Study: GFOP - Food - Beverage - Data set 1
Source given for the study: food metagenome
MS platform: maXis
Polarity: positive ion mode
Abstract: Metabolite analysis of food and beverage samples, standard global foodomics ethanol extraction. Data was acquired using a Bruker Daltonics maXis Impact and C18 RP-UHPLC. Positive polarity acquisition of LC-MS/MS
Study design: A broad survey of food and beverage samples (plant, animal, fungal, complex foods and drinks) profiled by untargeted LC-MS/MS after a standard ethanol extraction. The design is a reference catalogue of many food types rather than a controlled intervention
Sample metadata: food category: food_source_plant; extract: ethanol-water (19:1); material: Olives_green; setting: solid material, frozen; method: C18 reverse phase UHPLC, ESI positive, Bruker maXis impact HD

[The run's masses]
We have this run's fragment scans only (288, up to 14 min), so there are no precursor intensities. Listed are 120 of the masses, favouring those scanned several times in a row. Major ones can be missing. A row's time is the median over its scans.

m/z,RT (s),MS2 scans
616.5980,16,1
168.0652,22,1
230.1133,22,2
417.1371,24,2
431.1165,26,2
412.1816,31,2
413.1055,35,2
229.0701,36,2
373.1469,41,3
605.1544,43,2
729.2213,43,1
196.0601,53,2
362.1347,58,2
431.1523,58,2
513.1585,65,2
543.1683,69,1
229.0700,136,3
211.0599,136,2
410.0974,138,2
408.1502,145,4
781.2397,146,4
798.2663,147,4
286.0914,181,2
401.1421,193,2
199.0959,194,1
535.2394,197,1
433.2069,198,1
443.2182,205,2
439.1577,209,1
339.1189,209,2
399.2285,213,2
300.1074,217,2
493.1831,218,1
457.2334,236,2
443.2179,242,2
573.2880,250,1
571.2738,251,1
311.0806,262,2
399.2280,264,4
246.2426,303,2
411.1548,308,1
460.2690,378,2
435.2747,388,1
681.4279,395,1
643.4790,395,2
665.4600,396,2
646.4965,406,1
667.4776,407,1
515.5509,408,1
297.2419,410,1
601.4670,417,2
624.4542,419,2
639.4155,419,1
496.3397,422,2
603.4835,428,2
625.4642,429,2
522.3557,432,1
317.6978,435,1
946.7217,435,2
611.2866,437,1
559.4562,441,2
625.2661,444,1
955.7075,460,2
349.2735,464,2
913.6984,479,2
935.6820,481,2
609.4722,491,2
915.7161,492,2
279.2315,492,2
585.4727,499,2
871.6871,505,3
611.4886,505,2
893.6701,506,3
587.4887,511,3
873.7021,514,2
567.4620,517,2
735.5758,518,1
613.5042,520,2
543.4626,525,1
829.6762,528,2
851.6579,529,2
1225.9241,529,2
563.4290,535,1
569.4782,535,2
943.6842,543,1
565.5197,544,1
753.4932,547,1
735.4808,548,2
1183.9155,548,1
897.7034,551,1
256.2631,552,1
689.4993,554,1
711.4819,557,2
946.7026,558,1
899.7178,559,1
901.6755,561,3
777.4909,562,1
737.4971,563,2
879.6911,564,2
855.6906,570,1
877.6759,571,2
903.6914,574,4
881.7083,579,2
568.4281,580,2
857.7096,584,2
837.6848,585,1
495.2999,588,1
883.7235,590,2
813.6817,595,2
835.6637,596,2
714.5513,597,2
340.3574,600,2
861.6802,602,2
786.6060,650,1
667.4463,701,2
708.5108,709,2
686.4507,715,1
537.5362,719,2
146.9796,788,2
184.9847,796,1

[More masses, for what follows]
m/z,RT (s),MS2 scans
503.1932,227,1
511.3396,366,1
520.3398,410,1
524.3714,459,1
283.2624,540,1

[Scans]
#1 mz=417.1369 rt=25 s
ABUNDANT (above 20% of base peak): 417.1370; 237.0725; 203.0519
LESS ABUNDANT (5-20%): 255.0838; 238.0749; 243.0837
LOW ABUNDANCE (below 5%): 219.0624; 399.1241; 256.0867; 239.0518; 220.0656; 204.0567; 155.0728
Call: Level 3: related to the [M+Na]+ ion of Harpagide, CC1(O)CC(O)C2(O)C=COC(OC3OC(CO)C(O)C(O)C3O)C12, with +CH2O (+30.0106 Da). (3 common, 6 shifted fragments) Formula C16H26O11, [M+Na]+. The link is tentative.
Peak formulas, by exact mass:
203.0519 C6H12NaO6+
219.0624 C10H12NaO4+ loss of C6H14O7
237.0725 C10H14NaO5+ loss of C6H12O6
255.0838 C10H16NaO6+ loss of C6H10O5
399.1241 C16H24NaO10+ loss of H2O
417.1370 C16H26NaO11+ (precursor)

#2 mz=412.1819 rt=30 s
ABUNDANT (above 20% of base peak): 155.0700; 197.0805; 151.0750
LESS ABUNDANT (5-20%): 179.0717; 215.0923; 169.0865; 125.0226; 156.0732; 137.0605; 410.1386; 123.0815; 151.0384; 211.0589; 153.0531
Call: Ion C16H30NO11+, likely [M+NH4]+ of C16H26O11; structure open.
Peak formulas, by exact mass:
125.0226 C6H5O3+
151.0384 C8H7O3+
151.0750 C9H11O2+
155.0700 C8H11O3+
169.0865 C9H13O3+
179.0717 C13H9N+•
197.0805 C10H13O4+
211.0589 C10H11O5+
215.0923 C13H13NO2+•

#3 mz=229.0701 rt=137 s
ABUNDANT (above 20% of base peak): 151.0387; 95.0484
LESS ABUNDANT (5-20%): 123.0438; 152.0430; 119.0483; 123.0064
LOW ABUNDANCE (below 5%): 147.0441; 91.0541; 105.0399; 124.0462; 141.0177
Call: Ion C10H13O6+, likely [M+H]+ of C10H12O6; structure open.
Peak formulas, by exact mass:
91.0541 C7H7+ loss of C3H6O6
95.0484 C6H7O+ loss of C4H6O5
119.0483 C8H7O+ loss of C2H6O5
123.0438 C7H7O2+ loss of C3H6O4
147.0441 C9H7O2+
151.0387 C8H7O3+ loss of C2H6O3

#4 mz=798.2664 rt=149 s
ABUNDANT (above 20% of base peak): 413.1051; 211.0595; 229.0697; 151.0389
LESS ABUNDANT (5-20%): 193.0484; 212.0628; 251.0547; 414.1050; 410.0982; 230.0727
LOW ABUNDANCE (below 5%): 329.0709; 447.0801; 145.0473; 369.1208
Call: Ion C32H48NO22+, likely [2M+NH4]+ of C16H22O11; structure open. Likely class: Prenol lipids. This ion alone may not settle the call.
Peak formulas, by exact mass:
151.0389 C8H7O3+
193.0484 C10H9O4+
211.0595 C10H11O5+
229.0697 C10H13O6+
251.0547 C12H11O6+
329.0709 C10H17O12+
413.1051 C18H21O11+

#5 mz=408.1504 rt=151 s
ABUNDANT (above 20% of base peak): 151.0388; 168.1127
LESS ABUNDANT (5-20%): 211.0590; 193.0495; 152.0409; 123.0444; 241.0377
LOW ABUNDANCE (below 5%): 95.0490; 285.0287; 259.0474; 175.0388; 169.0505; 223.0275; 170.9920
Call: Elutes with scan 4, and together they fit one molecule, C16H22O11, as [2M+NH4]+ there and [M+NH4]+ here. Tentative: Secologanoside 7-methyl ester (C16H22O11, [M+NH4]+), C=CC1C(OC2OC(CO)C(O)C(O)C2O)OC=C(C(=O)O)C1CC(=O)O, or a close isomer. (Lipids and lipid-like molecules / Prenol lipids).
Peak formulas, by exact mass:
95.0490 C6H7O+
123.0444 C7H7O2+
151.0388 C8H7O3+
175.0388 C10H7O3+
193.0495 C10H9O4+
211.0590 C10H11O5+ loss of C6H15NO6

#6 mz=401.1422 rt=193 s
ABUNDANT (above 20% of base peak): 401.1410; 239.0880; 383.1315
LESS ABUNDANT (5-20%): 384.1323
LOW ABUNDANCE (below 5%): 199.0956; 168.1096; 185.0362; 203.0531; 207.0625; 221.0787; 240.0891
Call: Ion C16H26NaO10+, likely [M+Na]+ of C16H26O10; structure open.
Peak formulas, by exact mass:
199.0956 C10H15O4+
203.0531 C6H12NaO6+ loss of C10H14O4
207.0625 C9H12NaO4+ loss of C7H14O6
221.0787 C10H14NaO4+ loss of C6H12O6
239.0880 C10H16NaO5+ loss of C6H10O5
383.1315 C16H24NaO9+ loss of H2O
401.1410 C16H26NaO10+ (precursor)

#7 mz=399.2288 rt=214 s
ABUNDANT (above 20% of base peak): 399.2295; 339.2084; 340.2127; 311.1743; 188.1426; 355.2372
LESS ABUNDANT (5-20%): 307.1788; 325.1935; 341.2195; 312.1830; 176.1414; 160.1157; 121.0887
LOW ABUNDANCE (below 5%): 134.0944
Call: Ion C23H31N2O4+, likely [M+H]+ of C23H30N2O4; structure open.
Peak formulas, by exact mass:
188.1426 C13H18N+
307.1788 C20H23N2O+ loss of C3H8O3
311.1743 C19H23N2O2+ loss of C4H8O2
341.2195 C21H29N2O2+ loss of C2H2O2
355.2372 C22H31N2O2+ loss of CO2
399.2295 C23H31N2O4+ (precursor)
Ranked candidates for C23H30N2O4 [M+H]+:
28% CCC12CCCN3CCC4(c5ccccc5N(OC(C)=O)C4C(C(=O)OC)C1)C32
72% other

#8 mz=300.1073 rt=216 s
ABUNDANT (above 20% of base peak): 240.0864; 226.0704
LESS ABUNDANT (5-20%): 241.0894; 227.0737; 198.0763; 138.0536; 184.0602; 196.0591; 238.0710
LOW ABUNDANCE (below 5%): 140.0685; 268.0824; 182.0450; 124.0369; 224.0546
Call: Best formula C13H17NO7 as [M+H]+; not identified further.
Peak formulas, by exact mass:
138.0536 C7H8NO2+ loss of C6H10O5
182.0450 C8H8NO4+ loss of C5H10O3
184.0602 C8H10NO4+ loss of C5H8O3
196.0591 C9H10NO4+ loss of C4H8O3
198.0763 C9H12NO4+ loss of C4H6O3
226.0704 C10H12NO5+ loss of C3H6O2
238.0710 C11H12NO5+ loss of C2H6O2
240.0864 C11H14NO5+ loss of C2H4O2
268.0824 C12H14NO6+ loss of CH4O

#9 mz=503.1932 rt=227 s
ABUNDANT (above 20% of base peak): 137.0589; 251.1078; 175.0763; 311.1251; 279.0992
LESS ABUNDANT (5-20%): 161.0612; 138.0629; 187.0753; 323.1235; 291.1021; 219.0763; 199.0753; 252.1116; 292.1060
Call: [M+H-H2O]+ of C26H32O11; a weak lead is Dehydrodiconiferyl alcohol 4-O-beta-D-glucopyranoside, COc1cc(C2Oc3c(OC)cc(C=CCO)cc3C2CO)ccc1OC1OC(CO)C(O)C(O)C1O or something close to it.
Peak formulas, by exact mass:
137.0589 C8H9O2+
187.0753 C12H11O2+
199.0753 C13H11O2+
279.0992 C18H15O3+
291.1021 C19H15O3+
311.1251 C19H19O4+ loss of C7H12O6

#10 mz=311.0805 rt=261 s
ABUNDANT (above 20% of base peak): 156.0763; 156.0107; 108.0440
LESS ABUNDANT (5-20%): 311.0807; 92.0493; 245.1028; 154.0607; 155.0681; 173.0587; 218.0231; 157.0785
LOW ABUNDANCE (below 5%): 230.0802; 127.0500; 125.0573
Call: Likely Sulfadimethoxine, COc1cc(NS(=O)(=O)c2ccc(N)cc2)nc(OC)n1 (C12H14N4O4S, [M+H]+). Likely class: Benzene and substituted derivatives.
Peak formulas, by exact mass:
92.0493 C6H6N+ from *c1ccc(N)cc1
108.0440 C6H6NO+
154.0607 C6H8N3O2+ from *Nc1cc(OC)nc(OC)n1
156.0107 C6H6NO2S+ from *S(=O)(=O)c1ccc(N)cc1
156.0763 C6H10N3O2+ from *Nc1cc(OC)nc(OC)n1
218.0231 C6H8N3O4S+ from *S(=O)(=O)Nc1cc(OC)nc(OC)n1
245.1028 C12H13N4O2+ loss of H2O2S
311.0807 C12H15N4O4S+ (precursor)
Ranked candidates for C12H14N4O4S [M+H]+:
79% Sulfadimethoxine, COc1cc(NS(=O)(=O)c2ccc(N)cc2)nc(OC)n1
9% sulphamoprine, COc1cc(OC)nc(NS(=O)(=O)c2ccc(N)cc2)n1
5% Sulfadoxine, COc1ncnc(NS(=O)(=O)c2ccc(N)cc2)c1OC
7% other

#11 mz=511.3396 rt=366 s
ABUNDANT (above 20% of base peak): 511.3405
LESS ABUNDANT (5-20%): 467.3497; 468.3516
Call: [M+Na]+ of C30H48O5; a weak lead is Asiatic Acid, CC1CCC2(C(=O)O)CCC3(C)C(=CCC4C5(C)CC(O)C(O)C(C)(CO)C5CCC43C)C2C1C or something close to it. Likely class: Prenol lipids.
Peak formulas, by exact mass:
467.3497 C29H48NaO3+ loss of CO2
511.3405 C30H48NaO5+ (precursor)
Ranked candidates for C30H48O5 [M+Na]+:
48% Asiatic Acid, CC1CCC2(C(=O)O)CCC3(C)C(=CCC4C5(C)CC(O)C(O)C(C)(CO)C5CCC43C)C2C1C
17% bayogenin, CC1(C)CCC2(C(=O)O)CCC3(C)C(=CCC4C5(C)CC(O)C(O)C(C)(CO)C5CCC43C)C2C1
10% euscaphic acid, CC1CCC2(C(=O)O)CCC3(C)C(=CCC4C5(C)CC(O)C(O)C(C)(C)C5CCC43C)C2C1(C)O
10% uncaric acid, CC1CCC2(C(=O)O)CCC3(C)C(=CCC4C5(C)CCC(O)C(C)(C)C5C(O)CC43C)C2C1(C)O
3% arjunic acid, CC1(C)CCC2(C(=O)O)CCC3(C)C(=CCC4C5(C)CC(O)C(O)C(C)(C)C5CCC43C)C2C1O
12% other

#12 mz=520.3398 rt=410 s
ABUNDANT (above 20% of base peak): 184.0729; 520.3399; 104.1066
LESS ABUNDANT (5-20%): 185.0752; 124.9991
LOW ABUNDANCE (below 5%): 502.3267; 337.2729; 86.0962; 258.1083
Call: LPC 18:2, C26H50NO7P, [M+H]+; lysophosphatidylcholine by its class-specific fragments.
Peak formulas, by exact mass:
104.1066 C5H14NO+
124.9991 C2H6O4P+
184.0729 C5H15NO4P+
502.3267 C26H49NO6P+ loss of H2O
520.3399 C26H51NO7P+ (precursor)

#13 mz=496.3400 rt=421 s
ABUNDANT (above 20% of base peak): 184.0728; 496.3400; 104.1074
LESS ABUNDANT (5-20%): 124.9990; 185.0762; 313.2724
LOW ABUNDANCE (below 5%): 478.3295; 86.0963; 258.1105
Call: LPC 16:0, C24H50NO7P, [M+H]+; lysophosphatidylcholine by its class-specific fragments. Branching and the place of the chain on the backbone are not determined.
Peak formulas, by exact mass:
104.1074 C5H14NO+
124.9990 C2H6O4P+
184.0728 C5H15NO4P+
313.2724 C19H37O3+ loss of C5H14NO4P
478.3295 C24H49NO6P+ loss of H2O
496.3400 C24H51NO7P+ (precursor)

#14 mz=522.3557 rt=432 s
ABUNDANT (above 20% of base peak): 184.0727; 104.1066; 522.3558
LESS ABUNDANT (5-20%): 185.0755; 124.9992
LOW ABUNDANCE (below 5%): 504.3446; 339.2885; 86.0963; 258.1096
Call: Level 3: LPC 18:1 | C26H52NO7P | [M+H]+. Double-bond position and branching are not determined.
Peak formulas, by exact mass:
104.1066 C5H14NO+
124.9992 C2H6O4P+
184.0727 C5H15NO4P+
504.3446 C26H51NO6P+ loss of H2O
522.3558 C26H53NO7P+ (precursor)

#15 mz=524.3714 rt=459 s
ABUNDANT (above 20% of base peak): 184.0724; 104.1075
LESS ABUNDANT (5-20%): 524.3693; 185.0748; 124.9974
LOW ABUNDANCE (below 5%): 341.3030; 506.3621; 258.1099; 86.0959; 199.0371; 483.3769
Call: Level 3: LPC 18:0 | C26H54NO7P | [M+H]+.
Peak formulas, by exact mass:
104.1075 C5H14NO+
184.0724 C5H15NO4P+
258.1099 C8H21NO6P+
341.3030 C21H41O3+ loss of C5H14NO4P
506.3621 C26H53NO6P+ loss of H2O
524.3693 C26H55NO7P+ (precursor)

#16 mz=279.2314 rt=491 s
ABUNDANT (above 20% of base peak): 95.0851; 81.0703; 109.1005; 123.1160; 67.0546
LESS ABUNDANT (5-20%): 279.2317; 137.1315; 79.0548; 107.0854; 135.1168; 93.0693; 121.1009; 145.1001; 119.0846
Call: FA 18:3, C18H30O2, [M+H]+ (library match).
Peak formulas, by exact mass:
67.0546 C5H7+
79.0548 C6H7+
81.0703 C6H9+ loss of C12H22O2
93.0693 C7H9+ loss of C11H22O2
95.0851 C7H11+ loss of C11H20O2
107.0854 C8H11+ loss of C10H20O2
109.1005 C8H13+ loss of C10H18O2
119.0846 C9H11+ loss of C9H20O2
121.1009 C9H13+ loss of C9H18O2
123.1160 C9H15+ loss of C9H16O2
135.1168 C10H15+ loss of C8H16O2
137.1315 C10H17+ loss of C8H14O2
145.1001 C11H13+
279.2317 C18H31O2+ (precursor)

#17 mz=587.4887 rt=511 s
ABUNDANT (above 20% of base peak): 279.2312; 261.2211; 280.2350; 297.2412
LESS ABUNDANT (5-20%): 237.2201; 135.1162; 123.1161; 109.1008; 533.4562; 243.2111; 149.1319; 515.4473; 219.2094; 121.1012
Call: Ion C34H67O7+, likely [M+H]+ of C34H66O7; structure open.
Peak formulas, by exact mass:
109.1008 C8H13+
121.1012 C9H13+
123.1161 C9H15+
135.1162 C10H15+
149.1319 C11H17+
219.2094 C16H27+
237.2201 C16H29O+
243.2111 C18H27+
261.2211 C18H29O+
279.2312 C18H31O2+
297.2412 C18H33O3+
515.4473 C34H59O3+
533.4562 C34H61O4+ loss of 3 H2O

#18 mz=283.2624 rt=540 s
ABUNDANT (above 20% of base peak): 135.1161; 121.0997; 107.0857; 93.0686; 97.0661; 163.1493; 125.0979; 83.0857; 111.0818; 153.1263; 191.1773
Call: A weak lead: FA 18:1, C18H34O2, [M+H]+.

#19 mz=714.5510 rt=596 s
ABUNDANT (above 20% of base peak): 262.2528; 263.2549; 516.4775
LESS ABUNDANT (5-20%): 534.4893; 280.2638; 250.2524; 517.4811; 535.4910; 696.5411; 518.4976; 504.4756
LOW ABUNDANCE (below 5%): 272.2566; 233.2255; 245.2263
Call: A weak lead: HexCer 34:2;O3, C40H75NO9, [M+H]+.
Peak formulas, by exact mass:
250.2524 C17H32N+
262.2528 C18H32N+
272.2566 C16H34NO2+
280.2638 C18H34NO+
504.4756 C33H62NO2+
516.4775 C34H62NO2+ loss of C6H14O7
534.4893 C34H64NO3+ loss of C6H12O6
696.5411 C40H74NO8+ loss of H2O

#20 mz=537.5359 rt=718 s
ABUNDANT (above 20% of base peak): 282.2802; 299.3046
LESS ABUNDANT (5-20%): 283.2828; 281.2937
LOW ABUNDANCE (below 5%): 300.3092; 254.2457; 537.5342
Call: [M+H]+ of C34H68N2O2; a weak lead is N-[2-(hexadecanoylamino)ethyl]hexadecanamide, CCCCCCCCCCCCCCCC(=O)NCCNC(=O)CCCCCCCCCCCCCCC or something close to it. Likely class: Fatty Acyls.
Peak formulas, by exact mass:
281.2937 C18H37N2+
282.2802 C18H36NO+
299.3046 C18H39N2O+
537.5342 C34H69N2O2+ (precursor)

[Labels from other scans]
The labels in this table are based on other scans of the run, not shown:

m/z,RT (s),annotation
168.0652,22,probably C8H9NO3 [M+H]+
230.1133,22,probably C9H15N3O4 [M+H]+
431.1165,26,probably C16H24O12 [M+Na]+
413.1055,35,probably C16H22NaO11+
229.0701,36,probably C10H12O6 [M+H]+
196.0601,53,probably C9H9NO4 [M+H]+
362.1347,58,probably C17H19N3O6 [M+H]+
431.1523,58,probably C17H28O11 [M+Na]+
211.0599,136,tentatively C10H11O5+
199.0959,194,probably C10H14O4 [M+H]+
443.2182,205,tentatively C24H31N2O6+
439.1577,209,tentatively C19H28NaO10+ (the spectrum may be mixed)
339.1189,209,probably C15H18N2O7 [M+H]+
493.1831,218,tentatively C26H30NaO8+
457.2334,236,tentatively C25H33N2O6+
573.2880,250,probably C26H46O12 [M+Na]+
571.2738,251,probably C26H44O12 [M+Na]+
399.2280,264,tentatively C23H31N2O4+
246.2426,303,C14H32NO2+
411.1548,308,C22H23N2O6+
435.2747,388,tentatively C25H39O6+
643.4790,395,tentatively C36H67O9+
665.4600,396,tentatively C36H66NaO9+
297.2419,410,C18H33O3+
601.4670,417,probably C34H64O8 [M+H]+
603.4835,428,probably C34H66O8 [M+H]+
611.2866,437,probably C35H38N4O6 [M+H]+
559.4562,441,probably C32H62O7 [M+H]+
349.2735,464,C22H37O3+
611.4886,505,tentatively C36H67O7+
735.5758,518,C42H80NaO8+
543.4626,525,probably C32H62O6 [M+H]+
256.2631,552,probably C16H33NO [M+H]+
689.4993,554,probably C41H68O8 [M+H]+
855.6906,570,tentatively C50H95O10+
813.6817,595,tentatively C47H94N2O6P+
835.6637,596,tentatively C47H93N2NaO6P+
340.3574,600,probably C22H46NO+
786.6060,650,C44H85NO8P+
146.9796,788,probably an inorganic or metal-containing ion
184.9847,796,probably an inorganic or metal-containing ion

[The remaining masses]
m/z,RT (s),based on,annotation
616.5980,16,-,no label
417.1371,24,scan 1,probably C16H26O11 [M+Na]+
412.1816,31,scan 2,probably C16H26O11 [M+NH4]+
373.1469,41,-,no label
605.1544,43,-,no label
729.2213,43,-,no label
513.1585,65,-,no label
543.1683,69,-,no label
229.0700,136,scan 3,probably C10H12O6 [M+H]+
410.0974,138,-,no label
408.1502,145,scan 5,"tentatively Secologanoside 7-methyl ester or an isomer, C16H22O11 [M+NH4]+"
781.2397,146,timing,probably [2M+H]+ of the molecule that gives 408.1502 (tentatively Secologanoside 7-methyl ester or an isomer)
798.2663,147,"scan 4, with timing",probably [2M+NH4]+ of the molecule that gives 408.1502 (tentatively Secologanoside 7-methyl ester or an isomer)
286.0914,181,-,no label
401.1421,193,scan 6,probably C16H26O10 [M+Na]+
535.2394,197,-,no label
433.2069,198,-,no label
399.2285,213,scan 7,probably C23H30N2O4 [M+H]+
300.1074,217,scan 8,probably C13H17NO7 [M+H]+
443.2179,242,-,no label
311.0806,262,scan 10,"likely Sulfadimethoxine, C12H14N4O4S [M+H]+, often an added standard"
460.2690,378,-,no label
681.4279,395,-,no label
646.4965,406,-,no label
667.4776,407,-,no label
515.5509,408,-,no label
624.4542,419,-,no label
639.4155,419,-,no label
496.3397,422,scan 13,"LPC 16:0, C24H50NO7P [M+H]+"
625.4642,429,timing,probably [M+Na]+ of the molecule that gives 603.4835 (C34H66O8)
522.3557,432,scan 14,"LPC 18:1, C26H52NO7P [M+H]+"
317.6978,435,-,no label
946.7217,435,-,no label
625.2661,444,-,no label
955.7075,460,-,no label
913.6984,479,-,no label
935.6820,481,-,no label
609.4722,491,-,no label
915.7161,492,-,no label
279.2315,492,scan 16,"putatively FA 18:3, C18H30O2 [M+H]+"
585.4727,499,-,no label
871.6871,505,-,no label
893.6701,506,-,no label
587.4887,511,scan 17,probably C34H66O7 [M+H]+
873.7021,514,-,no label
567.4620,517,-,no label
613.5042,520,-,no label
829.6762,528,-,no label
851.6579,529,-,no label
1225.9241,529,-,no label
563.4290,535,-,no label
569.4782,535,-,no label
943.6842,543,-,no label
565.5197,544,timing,probably [2M+H]+ of the molecule that gives 283.2624 (tentatively FA 18:1)
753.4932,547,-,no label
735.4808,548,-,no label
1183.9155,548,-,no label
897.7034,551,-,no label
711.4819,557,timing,probably [M+Na]+ of the molecule that gives 689.4993 (C41H68O8)
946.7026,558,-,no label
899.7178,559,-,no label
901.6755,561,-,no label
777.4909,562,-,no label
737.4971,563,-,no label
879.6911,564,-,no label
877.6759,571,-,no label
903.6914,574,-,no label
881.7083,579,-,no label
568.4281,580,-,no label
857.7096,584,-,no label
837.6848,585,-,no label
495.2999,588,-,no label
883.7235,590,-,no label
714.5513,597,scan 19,"tentatively HexCer 34:2;O3, C40H75NO9 [M+H]+"
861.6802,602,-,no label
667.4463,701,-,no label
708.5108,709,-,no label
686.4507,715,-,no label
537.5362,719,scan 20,"tentatively N-[2-(hexadecanoylamino)ethyl]hexadecanamide or an isomer, C34H68N2O2 [M+H]+, usually a lab contaminant"
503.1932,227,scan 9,"tentatively Dehydrodiconiferyl alcohol 4-O-beta-D-glucopyranoside or an isomer, C26H32O11 [M+H-H2O]+"
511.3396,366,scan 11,"tentatively Asiatic Acid or an isomer, C30H48O5 [M+Na]+"
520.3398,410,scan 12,"LPC 18:2, C26H50NO7P [M+H]+"
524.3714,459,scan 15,"LPC 18:0, C26H54NO7P [M+H]+"
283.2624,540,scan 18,"tentatively FA 18:1, C18H34O2 [M+H]+"

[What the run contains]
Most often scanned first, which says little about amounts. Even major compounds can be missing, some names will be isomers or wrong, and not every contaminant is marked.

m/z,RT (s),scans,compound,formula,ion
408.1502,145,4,tentatively Secologanoside 7-methyl ester or an isomer,C16H22O11,[M+NH4]+
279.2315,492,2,putatively FA 18:3,C18H30O2,[M+H]+
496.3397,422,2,LPC 16:0,C24H50NO7P,[M+H]+
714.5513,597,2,tentatively HexCer 34:2;O3,C40H75NO9,[M+H]+
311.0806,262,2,"likely Sulfadimethoxine, often an added standard",C12H14N4O4S,[M+H]+
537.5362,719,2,"tentatively N-[2-(hexadecanoylamino)ethyl]hexadecanamide or an isomer, usually a lab contaminant",C34H68N2O2,[M+H]+
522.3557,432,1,LPC 18:1,C26H52NO7P,[M+H]+
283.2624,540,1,tentatively FA 18:1,C18H34O2,[M+H]+
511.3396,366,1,tentatively Asiatic Acid or an isomer,C30H48O5,[M+Na]+
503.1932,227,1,tentatively Dehydrodiconiferyl alcohol 4-O-beta-D-glucopyranoside or an isomer,C26H32O11,[M+H-H2O]+
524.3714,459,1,LPC 18:0,C26H54NO7P,[M+H]+
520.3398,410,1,LPC 18:2,C26H50NO7P,[M+H]+